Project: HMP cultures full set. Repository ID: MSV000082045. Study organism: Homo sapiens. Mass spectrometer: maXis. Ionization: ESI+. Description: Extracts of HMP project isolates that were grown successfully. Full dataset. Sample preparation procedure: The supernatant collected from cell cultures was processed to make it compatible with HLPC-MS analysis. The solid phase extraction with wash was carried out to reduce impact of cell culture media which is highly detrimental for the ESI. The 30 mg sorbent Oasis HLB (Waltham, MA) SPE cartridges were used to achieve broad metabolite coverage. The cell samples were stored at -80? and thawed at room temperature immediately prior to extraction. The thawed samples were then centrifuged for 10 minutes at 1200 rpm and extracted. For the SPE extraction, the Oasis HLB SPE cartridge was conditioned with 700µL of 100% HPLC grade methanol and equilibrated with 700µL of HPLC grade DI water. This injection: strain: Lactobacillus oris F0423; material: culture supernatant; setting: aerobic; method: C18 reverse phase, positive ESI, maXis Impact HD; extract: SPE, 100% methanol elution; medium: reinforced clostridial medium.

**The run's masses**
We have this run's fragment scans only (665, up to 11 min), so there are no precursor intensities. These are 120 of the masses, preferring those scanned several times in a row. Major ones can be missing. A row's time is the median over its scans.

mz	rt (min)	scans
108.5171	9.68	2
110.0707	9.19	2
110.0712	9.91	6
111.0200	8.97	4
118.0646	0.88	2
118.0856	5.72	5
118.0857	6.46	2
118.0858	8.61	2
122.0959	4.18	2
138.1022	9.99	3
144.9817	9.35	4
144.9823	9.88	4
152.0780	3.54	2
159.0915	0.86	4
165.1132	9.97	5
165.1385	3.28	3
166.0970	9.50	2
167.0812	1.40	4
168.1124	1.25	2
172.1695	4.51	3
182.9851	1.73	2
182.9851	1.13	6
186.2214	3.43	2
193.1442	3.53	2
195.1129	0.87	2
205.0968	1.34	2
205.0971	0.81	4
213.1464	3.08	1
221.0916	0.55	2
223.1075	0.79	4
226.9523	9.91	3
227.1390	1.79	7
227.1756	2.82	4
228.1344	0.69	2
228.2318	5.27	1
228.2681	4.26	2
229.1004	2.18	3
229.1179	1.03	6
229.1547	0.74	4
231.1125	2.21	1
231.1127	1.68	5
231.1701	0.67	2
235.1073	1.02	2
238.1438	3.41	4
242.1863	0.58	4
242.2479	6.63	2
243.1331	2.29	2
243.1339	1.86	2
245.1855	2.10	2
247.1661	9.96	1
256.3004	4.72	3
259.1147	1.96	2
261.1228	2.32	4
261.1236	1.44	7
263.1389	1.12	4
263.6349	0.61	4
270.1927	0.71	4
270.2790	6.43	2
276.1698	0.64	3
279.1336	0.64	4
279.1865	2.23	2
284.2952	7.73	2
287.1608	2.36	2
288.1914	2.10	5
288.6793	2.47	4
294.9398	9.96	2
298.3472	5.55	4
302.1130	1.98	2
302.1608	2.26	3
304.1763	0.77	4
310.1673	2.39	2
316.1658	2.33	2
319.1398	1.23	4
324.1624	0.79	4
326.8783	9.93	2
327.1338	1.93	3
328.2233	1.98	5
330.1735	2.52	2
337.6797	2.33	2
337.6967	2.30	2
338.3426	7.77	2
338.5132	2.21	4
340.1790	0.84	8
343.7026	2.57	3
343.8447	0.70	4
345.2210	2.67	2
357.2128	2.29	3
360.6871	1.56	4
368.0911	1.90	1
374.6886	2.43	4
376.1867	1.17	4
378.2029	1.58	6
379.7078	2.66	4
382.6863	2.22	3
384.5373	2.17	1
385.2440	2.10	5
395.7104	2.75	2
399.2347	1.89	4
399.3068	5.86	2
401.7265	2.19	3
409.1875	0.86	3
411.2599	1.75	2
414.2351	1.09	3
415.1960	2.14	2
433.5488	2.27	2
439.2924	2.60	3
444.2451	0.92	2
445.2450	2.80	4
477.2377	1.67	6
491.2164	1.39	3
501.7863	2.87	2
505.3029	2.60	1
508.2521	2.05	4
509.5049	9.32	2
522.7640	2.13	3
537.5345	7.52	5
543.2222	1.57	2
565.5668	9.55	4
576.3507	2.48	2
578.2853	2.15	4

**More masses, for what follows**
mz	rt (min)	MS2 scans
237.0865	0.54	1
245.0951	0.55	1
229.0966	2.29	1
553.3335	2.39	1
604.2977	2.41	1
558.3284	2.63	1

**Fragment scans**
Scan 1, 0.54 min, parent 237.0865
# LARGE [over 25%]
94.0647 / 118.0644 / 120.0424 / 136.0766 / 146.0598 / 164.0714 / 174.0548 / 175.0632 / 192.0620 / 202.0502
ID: [M+H]+ of C11H12N2O4, probably Formylkynurenine, NC(CC(=O)c1ccccc1NC=O)C(=O)O. Estimated probability 0.88. Class: Organooxygen compounds.
Candidates for C11H12N2O4 [M+H]+, with the chance of each: Formylkynurenine, NC(CC(=O)c1ccccc1NC=O)C(=O)O (88%); none of these (12%)
Assigned peaks: m/z 202.0502 C11H8NO3+; m/z 175.0632 C10H9NO2+•; m/z 174.0548 C10H8NO2+; m/z 164.0714 C9H10NO2+ (*CC(=O)c1ccccc1NC=O); m/z 146.0598 C9H8NO+; m/z 118.0644 C8H8N+; m/z 94.0647 C6H8N+

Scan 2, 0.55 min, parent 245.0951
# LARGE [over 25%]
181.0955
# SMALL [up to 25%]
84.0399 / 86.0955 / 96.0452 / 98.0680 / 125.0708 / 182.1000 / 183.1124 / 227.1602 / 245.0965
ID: Tentatively Cyclo(L-Pro-OMet), C[S+]([O-])CCC1NC(=O)C2CCCN2C1=O or a related isomer (C10H16N2O3S, [M+H]+). Estimated probability 0.58. Class: Carboxylic acids and derivatives.
Assigned peaks: m/z 245.0965 C10H17N2O3S+ (precursor); m/z 183.1124 C9H15N2O2+; m/z 181.0955 C9H13N2O2+; m/z 125.0708 C6H9N2O+; m/z 86.0955 C5H12N+

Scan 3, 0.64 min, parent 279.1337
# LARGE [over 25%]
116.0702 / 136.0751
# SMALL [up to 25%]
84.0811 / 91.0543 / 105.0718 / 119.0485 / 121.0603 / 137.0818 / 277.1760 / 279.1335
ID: Likely tyrosyl-proline, NC(Cc1ccc(O)cc1)C(=O)N1CCCC1C(=O)O or a close isomer (C14H18N2O4, [M+H]+). Estimated probability 0.82. Class: Carboxylic acids and derivatives.
Candidates for C14H18N2O4 [M+H]+, with the chance of each: tyrosyl-proline, NC(Cc1ccc(O)cc1)C(=O)N1CCCC1C(=O)O (32%); none of these (68%)
Assigned peaks: m/z 279.1335 C14H19N2O4+ (precursor); m/z 136.0751 C8H10NO+; m/z 121.0603 C3H9N2O3+; m/z 119.0485 C8H7O+; m/z 116.0702 C5H10NO2+; m/z 91.0543 C7H7+; m/z 84.0811 C5H10N+

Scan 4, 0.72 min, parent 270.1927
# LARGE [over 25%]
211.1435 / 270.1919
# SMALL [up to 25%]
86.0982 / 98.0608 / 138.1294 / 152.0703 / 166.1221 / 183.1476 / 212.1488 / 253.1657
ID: Tentatively cyclo(L-Leu-Arg), CC(C)CC1NC(=O)C(CCCNC(=N)N)NC1=O or a related isomer (C12H23N5O2, [M+H]+). Estimated probability 0.60. Class: Carboxylic acids and derivatives.
Assigned peaks: m/z 270.1919 C12H24N5O2+ (precursor); m/z 253.1657 C12H21N4O2+; m/z 211.1435 C11H19N2O2+; m/z 166.1221 C10H16NO+; m/z 152.0703 C8H10NO2+; m/z 98.0608 C5H8NO+

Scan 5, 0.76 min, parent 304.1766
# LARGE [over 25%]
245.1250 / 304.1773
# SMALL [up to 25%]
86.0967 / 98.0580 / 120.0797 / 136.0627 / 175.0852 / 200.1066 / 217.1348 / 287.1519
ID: Likely N=C(N)NCCCC1NC(=O)C(Cc2ccccc2)NC1=O or a close isomer (C15H21N5O2, [M+H]+). Estimated probability 0.72. Class: Carboxylic acids and derivatives.
Assigned peaks: m/z 304.1773 C15H22N5O2+ (precursor); m/z 245.1250 C12H15N5O+•; m/z 200.1066 C13H14NO+; m/z 175.0852 C10H11N2O+; m/z 136.0627 C7H8N2O+•; m/z 86.0967 C5H12N+

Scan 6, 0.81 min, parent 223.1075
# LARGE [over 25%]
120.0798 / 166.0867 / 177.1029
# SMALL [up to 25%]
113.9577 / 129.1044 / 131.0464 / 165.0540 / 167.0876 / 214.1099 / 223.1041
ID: Level 3: C11H14N2O3 | [M+H]+ | Glycyl-L-phenylalanine or isomer | c1cccc(CC(NC(=O)CN)C(=O)O)c1. Compound class: Organic acids and derivatives > Carboxylic acids and derivatives.
Assigned peaks: m/z 177.1029 C10H13N2O+; m/z 166.0867 C9H12NO2+; m/z 165.0540 C9H9O3+

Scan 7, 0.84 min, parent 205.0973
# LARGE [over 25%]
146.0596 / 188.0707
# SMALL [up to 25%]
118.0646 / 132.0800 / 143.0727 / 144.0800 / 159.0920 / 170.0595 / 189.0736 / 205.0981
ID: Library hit: Tryptophan; C11H12N2O2; [M+H]+; NC(Cc1c[nH]c2ccccc12)C(=O)O. Alternative with the same formula: O=C(O)CNCc1c[nH]c2ccccc12. Class: Organoheterocyclic compounds > Indoles and derivatives.
Assigned peaks: m/z 205.0981 C11H13N2O2+ (precursor); m/z 188.0707 C11H10NO2+; m/z 170.0595 C11H8NO+; m/z 159.0920 C10H11N2+; m/z 146.0596 C9H8NO+; m/z 144.0800 C10H10N+; m/z 132.0800 C9H10N+; m/z 118.0646 C8H8N+

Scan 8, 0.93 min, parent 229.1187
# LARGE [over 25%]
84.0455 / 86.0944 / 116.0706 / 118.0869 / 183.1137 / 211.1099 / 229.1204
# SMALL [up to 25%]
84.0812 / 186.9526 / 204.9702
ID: C10H17N2O4+; most likely C10H16N2O4 as [M+H]+. No structure assigned. Estimated probability 0.93. Class: Carboxylic acids and derivatives.
Candidates for C10H16N2O4 [M+H]+, with the chance of each: Pyroglutamylvaline, CC(C)C(NC(=O)C1CCC(=O)N1)C(=O)O (43%); none of these (57%)
Assigned peaks: m/z 183.1137 C9H15N2O2+; m/z 118.0869 C5H12NO2+; m/z 116.0706 C5H10NO2+; m/z 84.0812 C5H10N+

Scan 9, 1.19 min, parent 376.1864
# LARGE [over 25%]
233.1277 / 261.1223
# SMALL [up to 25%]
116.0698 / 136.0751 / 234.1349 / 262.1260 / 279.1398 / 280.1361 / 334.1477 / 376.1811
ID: Likely Pro-Tyr-Pro, O=C(NC(Cc1ccc(O)cc1)C(=O)N1CCCC1C(=O)O)C1CCCN1 or a close isomer (C19H25N3O5, [M+H]+). Estimated probability 0.71.
Assigned peaks: m/z 376.1811 C19H26N3O5+ (precursor); m/z 261.1223 C14H17N2O3+; m/z 234.1349 C13H18N2O2+•; m/z 233.1277 C13H17N2O2+; m/z 136.0751 C8H10NO+; m/z 116.0698 C5H10NO2+

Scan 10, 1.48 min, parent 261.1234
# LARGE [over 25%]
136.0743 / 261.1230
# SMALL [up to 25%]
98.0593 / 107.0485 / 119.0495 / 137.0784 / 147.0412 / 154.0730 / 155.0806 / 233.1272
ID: C14H16N2O3, [M+H]+: cyclo(tyrosyl-prolyl) or an isomer (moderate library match). O=C1C(Cc2ccc(O)cc2)N=C(O)C2CCCN12. (Organic acids and derivatives > Carboxylic acids and derivatives).
Assigned peaks: m/z 261.1230 C14H17N2O3+ (precursor); m/z 233.1272 C13H17N2O2+; m/z 155.0806 C7H11N2O2+; m/z 154.0730 C7H10N2O2+•; m/z 136.0743 C8H10NO+; m/z 119.0495 C8H7O+; m/z 107.0485 C7H7O+; m/z 98.0593 C5H8NO+

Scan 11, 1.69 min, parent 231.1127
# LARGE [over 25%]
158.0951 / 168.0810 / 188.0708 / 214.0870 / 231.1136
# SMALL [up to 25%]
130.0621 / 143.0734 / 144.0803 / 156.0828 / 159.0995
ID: [M+H]+ of C13H14N2O2. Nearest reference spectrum Tetrahydroharman-3-carboxylic acid, CC1NC(C(=O)O)Cc2c1[nH]c1ccccc21; the fit is partial, so an isomer is as likely. Class: Alkaloids and derivatives > Harmala alkaloids.
Assigned peaks: m/z 231.1136 C13H15N2O2+ (precursor); m/z 214.0870 C13H12NO2+; m/z 188.0708 C11H10NO2+; m/z 168.0810 C12H10N+; m/z 158.0951 C11H12N+; m/z 144.0803 C10H10N+; m/z 143.0734 C10H9N+•

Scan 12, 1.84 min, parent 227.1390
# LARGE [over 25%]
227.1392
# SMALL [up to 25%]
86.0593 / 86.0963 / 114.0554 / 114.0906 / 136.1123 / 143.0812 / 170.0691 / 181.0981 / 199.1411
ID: Level 2: cyclo(L-Leu-L-4-Hyp) | C11H18N2O3 | [M+H]+ | CC(C)CC1NC(=O)C2CC(O)CN2C1=O Regioisomers cannot be ruled out by MS2. Class: Organic acids and derivatives > Carboxylic acids and derivatives.
Assigned peaks: m/z 227.1392 C11H19N2O3+ (precursor); m/z 143.0812 C6H11N2O2+; m/z 136.1123 C9H14N+; m/z 114.0906 C6H12NO+; m/z 114.0554 C5H8NO2+; m/z 86.0963 C5H12N+; m/z 86.0593 C4H8NO+

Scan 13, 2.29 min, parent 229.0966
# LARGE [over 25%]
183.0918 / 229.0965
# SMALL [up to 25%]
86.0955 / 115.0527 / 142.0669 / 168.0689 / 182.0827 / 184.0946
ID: [M+H]+ of C13H12N2O2, probably CC1=NC(C(=O)O)Cc2c1[nH]c1ccccc21. Estimated probability 0.70.
Candidates for C13H12N2O2 [M+H]+, with the chance of each: CC1=NC(C(=O)O)Cc2c1[nH]c1ccccc21 (70%); none of these (30%)
Assigned peaks: m/z 229.0965 C13H13N2O2+ (precursor); m/z 183.0918 C12H11N2+; m/z 115.0527 C9H7+

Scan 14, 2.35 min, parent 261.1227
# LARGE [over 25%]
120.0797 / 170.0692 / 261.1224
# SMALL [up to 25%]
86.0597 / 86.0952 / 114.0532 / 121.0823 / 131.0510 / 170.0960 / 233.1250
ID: Level 3: C14H16N2O3 | [M+H]+ | cyclo(Phe-4-Hyp) or isomer | O=C1NC(Cc2ccccc2)C(=O)N2CC(O)CC12. Belongs to Carboxylic acids and derivatives.
Assigned peaks: m/z 261.1224 C14H17N2O3+ (precursor); m/z 170.0692 C7H10N2O3+•

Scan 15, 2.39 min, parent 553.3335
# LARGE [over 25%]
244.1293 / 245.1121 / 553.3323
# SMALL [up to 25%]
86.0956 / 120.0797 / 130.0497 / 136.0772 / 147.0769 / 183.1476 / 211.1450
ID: Tentatively CC(C)CC(N)C(=O)N1CCCC1C(=O)NC(C(=O)N1CCCC1C(=O)NC(CCC(N)=O)C(=O)O)C(C)C or a related isomer (C26H44N6O7, [M+H]+). Estimated probability 0.56.
Assigned peaks: m/z 553.3323 C26H45N6O7+ (precursor); m/z 244.1293 C10H18N3O4+; m/z 211.1450 C11H19N2O2+; m/z 183.1476 C10H19N2O+; m/z 147.0769 C5H11N2O3+; m/z 130.0497 C5H8NO3+; m/z 86.0956 C5H12N+

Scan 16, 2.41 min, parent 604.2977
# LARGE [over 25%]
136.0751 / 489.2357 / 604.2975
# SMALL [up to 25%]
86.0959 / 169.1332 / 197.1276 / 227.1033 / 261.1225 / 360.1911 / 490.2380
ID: Tentatively beta-casochemotide-1, CC(C)C(NC(=O)C1CCCN1C(=O)C(N)Cc1ccc(O)cc1)C(=O)NC(CCC(=O)O)C(=O)N1CCCC1C(=O)O or a related isomer (C29H41N5O9, [M+H]+). Estimated probability 0.52. Class: Polypeptides.
Assigned peaks: m/z 604.2975 C29H42N5O9+ (precursor); m/z 360.1911 C19H26N3O4+; m/z 261.1225 C14H17N2O3+; m/z 227.1033 C10H15N2O4+; m/z 197.1276 C10H17N2O2+; m/z 169.1332 C9H17N2O+; m/z 136.0751 C8H10NO+; m/z 86.0959 C5H12N+

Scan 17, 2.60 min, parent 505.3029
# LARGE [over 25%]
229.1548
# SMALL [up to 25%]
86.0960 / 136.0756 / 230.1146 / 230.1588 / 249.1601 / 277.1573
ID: Tentatively CCC(C)C(NC(=O)C1CCCN1C(=O)C(NC(=O)C(N)Cc1ccc(O)cc1)C(C)CC)C(=O)O or a related isomer (C26H40N4O6, [M+H]+). Estimated probability 0.53. Class: Polypeptides.
Candidates for C26H40N4O6 [M+H]+, with the chance of each: CCC(C)C(NC(=O)C1CCCN1C(=O)C(NC(=O)C(N)Cc1ccc(O)cc1)C(C)CC)C(=O)O (38%); CCC(C)C(NC(=O)C1CCCN1C(=O)C(CC(C)C)NC(=O)C(N)Cc1ccc(O)cc1)C(=O)O (in silico) (3%); CCC(C)C(NC(=O)C(N)Cc1ccc(O)cc1)C(=O)N1CCCC1C(=O)NC(CC(C)C)C(=O)O (in silico) (3%); none of these (56%)
Assigned peaks: m/z 249.1601 C14H21N2O2+; m/z 229.1548 C11H21N2O3+; m/z 136.0756 C8H10NO+; m/z 86.0960 C5H12N+

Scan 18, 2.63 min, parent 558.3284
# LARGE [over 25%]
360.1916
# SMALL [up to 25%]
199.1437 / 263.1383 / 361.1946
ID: Likely CC(C)C(N)C(=O)NC(C(=O)N1CCCC1C(=O)N1CCCC1C(=O)NC(Cc1ccccc1)C(=O)O)C(C)C or a close isomer (C29H43N5O6, [M+H]+). Estimated probability 0.78. Class: Polypeptides.
Assigned peaks: m/z 360.1916 C19H26N3O4+; m/z 263.1383 C14H19N2O3+

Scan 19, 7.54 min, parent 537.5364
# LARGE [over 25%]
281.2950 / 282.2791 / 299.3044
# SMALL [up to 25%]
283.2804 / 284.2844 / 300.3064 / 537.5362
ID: Tentatively N-[2-(hexadecanoylamino)ethyl]hexadecanamide, CCCCCCCCCCCCCCCC(=O)NCCNC(=O)CCCCCCCCCCCCCCC or a related isomer (C34H68N2O2, [M+H]+). Estimated probability 0.68. Class: Fatty Acyls.
Assigned peaks: m/z 537.5362 C34H69N2O2+ (precursor); m/z 299.3044 C18H39N2O+; m/z 282.2791 C18H36NO+; m/z 281.2950 C18H37N2+

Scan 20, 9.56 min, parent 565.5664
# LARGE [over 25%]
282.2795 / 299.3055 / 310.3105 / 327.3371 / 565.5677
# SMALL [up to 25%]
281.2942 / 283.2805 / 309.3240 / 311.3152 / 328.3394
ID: Likely N-[2-(hexadecanoylamino)ethyl]octadecanamide, CCCCCCCCCCCCCCCCCC(=O)NCCNC(=O)CCCCCCCCCCCCCCC or a close isomer (C36H72N2O2, [M+H]+). Estimated probability 0.73. Class: Fatty Acyls.
Assigned peaks: m/z 565.5677 C36H73N2O2+ (precursor); m/z 327.3371 C20H43N2O+; m/z 310.3105 C20H40NO+; m/z 309.3240 C20H41N2+; m/z 299.3055 C18H39N2O+; m/z 282.2795 C18H36NO+; m/z 281.2942 C18H37N2+

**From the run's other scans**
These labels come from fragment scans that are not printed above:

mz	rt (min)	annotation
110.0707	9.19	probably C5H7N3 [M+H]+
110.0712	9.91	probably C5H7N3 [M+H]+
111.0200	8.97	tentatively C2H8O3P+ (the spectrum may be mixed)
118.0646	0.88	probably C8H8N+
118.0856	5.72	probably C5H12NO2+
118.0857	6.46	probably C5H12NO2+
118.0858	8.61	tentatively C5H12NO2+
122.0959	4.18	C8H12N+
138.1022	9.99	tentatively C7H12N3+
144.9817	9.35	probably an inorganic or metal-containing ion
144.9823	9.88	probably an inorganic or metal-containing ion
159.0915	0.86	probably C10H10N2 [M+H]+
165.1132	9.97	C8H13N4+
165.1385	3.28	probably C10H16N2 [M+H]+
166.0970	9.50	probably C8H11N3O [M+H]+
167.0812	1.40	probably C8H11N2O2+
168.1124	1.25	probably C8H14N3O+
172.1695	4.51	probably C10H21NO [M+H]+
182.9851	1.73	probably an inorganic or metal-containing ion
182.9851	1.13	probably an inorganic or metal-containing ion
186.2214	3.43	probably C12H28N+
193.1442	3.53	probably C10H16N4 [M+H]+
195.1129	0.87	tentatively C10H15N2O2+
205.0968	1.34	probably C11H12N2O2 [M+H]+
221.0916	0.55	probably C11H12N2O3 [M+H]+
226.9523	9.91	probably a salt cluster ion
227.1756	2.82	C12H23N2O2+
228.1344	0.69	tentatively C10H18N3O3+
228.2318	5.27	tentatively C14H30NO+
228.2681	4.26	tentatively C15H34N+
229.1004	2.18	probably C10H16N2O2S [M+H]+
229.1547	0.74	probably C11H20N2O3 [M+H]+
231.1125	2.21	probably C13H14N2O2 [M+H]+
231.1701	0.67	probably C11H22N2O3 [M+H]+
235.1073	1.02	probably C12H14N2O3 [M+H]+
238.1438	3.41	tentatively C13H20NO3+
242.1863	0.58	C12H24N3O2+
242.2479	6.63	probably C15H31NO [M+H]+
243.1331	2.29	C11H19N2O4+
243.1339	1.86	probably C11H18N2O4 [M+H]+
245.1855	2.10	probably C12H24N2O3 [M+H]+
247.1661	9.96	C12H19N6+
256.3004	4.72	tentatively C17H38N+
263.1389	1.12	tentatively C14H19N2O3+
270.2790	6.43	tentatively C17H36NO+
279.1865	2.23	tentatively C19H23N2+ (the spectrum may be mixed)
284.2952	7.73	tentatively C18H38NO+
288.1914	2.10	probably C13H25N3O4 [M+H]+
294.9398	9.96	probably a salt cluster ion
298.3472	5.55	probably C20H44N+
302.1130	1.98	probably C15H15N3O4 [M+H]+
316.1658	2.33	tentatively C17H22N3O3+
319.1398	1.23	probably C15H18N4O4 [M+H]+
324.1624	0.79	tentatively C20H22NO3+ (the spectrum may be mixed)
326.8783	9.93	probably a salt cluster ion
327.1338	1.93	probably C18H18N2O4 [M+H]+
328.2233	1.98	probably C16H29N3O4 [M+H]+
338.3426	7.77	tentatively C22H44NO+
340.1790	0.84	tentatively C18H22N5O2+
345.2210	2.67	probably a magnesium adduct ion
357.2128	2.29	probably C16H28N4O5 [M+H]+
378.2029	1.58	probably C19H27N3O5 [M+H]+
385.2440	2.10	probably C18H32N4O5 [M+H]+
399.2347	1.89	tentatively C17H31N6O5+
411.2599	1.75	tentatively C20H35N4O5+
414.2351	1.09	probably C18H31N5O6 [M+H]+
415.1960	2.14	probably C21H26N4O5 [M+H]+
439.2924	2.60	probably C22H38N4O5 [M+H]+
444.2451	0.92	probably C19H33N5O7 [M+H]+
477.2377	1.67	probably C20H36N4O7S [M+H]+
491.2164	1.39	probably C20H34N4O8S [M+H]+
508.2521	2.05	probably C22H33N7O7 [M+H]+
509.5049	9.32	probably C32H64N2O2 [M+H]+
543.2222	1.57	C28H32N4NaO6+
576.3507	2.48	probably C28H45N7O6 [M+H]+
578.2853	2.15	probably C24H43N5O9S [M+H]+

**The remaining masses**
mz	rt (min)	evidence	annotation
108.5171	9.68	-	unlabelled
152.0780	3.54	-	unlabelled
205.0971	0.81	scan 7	putatively Tryptophan or an isomer, C11H12N2O2 [M+H]+
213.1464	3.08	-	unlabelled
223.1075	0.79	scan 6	tentatively Glycyl-L-phenylalanine or an isomer, C11H14N2O3 [M+H]+
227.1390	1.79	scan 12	putatively cyclo(L-Leu-L-4-Hyp) or an isomer, C11H18N2O3 [M+H]+
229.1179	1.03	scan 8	probably C10H16N2O4 [M+H]+
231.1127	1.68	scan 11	tentatively Tetrahydroharman-3-carboxylic acid or an isomer, C13H14N2O2 [M+H]+
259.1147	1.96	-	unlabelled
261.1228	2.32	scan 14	tentatively cyclo(Phe-4-Hyp) or an isomer, C14H16N2O3 [M+H]+
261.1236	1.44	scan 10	tentatively cyclo(tyrosyl-prolyl) or an isomer, C14H16N2O3 [M+H]+
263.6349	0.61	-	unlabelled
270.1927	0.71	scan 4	tentatively cyclo(L-Leu-Arg) or an isomer, C12H23N5O2 [M+H]+
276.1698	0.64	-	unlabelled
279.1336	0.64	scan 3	likely tyrosyl-proline or an isomer, C14H18N2O4 [M+H]+
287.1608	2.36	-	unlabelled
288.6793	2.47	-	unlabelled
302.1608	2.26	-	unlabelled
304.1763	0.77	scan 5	likely N=C(N)NCCCC1NC(=O)C(Cc2ccccc2)NC1=O or an isomer, C15H21N5O2 [M+H]+
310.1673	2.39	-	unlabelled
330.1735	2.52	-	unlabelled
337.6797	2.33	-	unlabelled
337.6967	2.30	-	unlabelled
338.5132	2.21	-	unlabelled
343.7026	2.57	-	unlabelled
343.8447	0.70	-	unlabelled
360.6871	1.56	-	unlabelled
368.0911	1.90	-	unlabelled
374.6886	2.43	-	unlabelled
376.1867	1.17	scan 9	likely Pro-Tyr-Pro or an isomer, C19H25N3O5 [M+H]+
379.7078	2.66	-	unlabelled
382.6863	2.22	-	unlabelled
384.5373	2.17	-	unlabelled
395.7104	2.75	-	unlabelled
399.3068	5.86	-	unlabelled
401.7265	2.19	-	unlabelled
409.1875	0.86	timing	probably [2M+H]+ of the molecule that gives 205.0971 (putatively Tryptophan or an isomer)
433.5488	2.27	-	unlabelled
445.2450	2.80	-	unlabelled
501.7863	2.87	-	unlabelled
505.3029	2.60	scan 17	tentatively CCC(C)C(NC(=O)C1CCCN1C(=O)C(NC(=O)C(N)Cc1ccc(O)cc1)C(C)CC)C(=O)O or an isomer, C26H40N4O6 [M+H]+
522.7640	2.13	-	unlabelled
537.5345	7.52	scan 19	tentatively N-[2-(hexadecanoylamino)ethyl]hexadecanamide or an isomer, C34H68N2O2 [M+H]+, usually a lab contaminant
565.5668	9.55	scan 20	likely N-[2-(hexadecanoylamino)ethyl]octadecanamide or an isomer, C36H72N2O2 [M+H]+, usually a lab contaminant
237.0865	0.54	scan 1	likely Formylkynurenine, C11H12N2O4 [M+H]+
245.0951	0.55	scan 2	tentatively Cyclo(L-Pro-OMet) or an isomer, C10H16N2O3S [M+H]+
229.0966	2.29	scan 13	likely CC1=NC(C(=O)O)Cc2c1[nH]c1ccccc21, C13H12N2O2 [M+H]+
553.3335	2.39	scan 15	tentatively CC(C)CC(N)C(=O)N1CCCC1C(=O)NC(C(=O)N1CCCC1C(=O)NC(CCC(N)=O)C(=O)O)C(C)C or an isomer, C26H44N6O7 [M+H]+
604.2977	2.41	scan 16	tentatively beta-casochemotide-1 or an isomer, C29H41N5O9 [M+H]+
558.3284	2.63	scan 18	likely CC(C)C(N)C(=O)NC(C(=O)N1CCCC1C(=O)N1CCCC1C(=O)NC(Cc1ccccc1)C(=O)O)C(C)C or an isomer, C29H43N5O6 [M+H]+

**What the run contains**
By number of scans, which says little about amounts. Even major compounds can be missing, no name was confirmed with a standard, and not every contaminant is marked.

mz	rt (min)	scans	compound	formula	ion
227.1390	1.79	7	putatively cyclo(L-Leu-L-4-Hyp) or an isomer	C11H18N2O3	[M+H]+
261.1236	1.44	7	tentatively cyclo(tyrosyl-prolyl) or an isomer	C14H16N2O3	[M+H]+
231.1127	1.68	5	tentatively Tetrahydroharman-3-carboxylic acid or an isomer	C13H14N2O2	[M+H]+
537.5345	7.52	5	tentatively N-[2-(hexadecanoylamino)ethyl]hexadecanamide or an isomer, usually a lab contaminant	C34H68N2O2	[M+H]+
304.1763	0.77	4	likely N=C(N)NCCCC1NC(=O)C(Cc2ccccc2)NC1=O or an isomer	C15H21N5O2	[M+H]+
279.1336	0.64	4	likely tyrosyl-proline or an isomer	C14H18N2O4	[M+H]+
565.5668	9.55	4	likely N-[2-(hexadecanoylamino)ethyl]octadecanamide or an isomer, usually a lab contaminant	C36H72N2O2	[M+H]+
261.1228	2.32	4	tentatively cyclo(Phe-4-Hyp) or an isomer	C14H16N2O3	[M+H]+
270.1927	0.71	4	tentatively cyclo(L-Leu-Arg) or an isomer	C12H23N5O2	[M+H]+
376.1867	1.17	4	likely Pro-Tyr-Pro or an isomer	C19H25N3O5	[M+H]+
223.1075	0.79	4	tentatively Glycyl-L-phenylalanine or an isomer	C11H14N2O3	[M+H]+
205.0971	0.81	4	putatively Tryptophan or an isomer	C11H12N2O2	[M+H]+
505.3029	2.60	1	tentatively CCC(C)C(NC(=O)C1CCCN1C(=O)C(NC(=O)C(N)Cc1ccc(O)cc1)C(C)CC)C(=O)O or an isomer	C26H40N4O6	[M+H]+
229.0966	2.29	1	likely CC1=NC(C(=O)O)Cc2c1[nH]c1ccccc21	C13H12N2O2	[M+H]+
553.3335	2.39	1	tentatively CC(C)CC(N)C(=O)N1CCCC1C(=O)NC(C(=O)N1CCCC1C(=O)NC(CCC(N)=O)C(=O)O)C(C)C or an isomer	C26H44N6O7	[M+H]+
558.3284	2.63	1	likely CC(C)C(N)C(=O)NC(C(=O)N1CCCC1C(=O)N1CCCC1C(=O)NC(Cc1ccccc1)C(=O)O)C(C)C or an isomer	C29H43N5O6	[M+H]+
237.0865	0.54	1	likely Formylkynurenine	C11H12N2O4	[M+H]+
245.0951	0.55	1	tentatively Cyclo(L-Pro-OMet) or an isomer	C10H16N2O3S	[M+H]+
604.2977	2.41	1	tentatively beta-casochemotide-1 or an isomer	C29H41N5O9	[M+H]+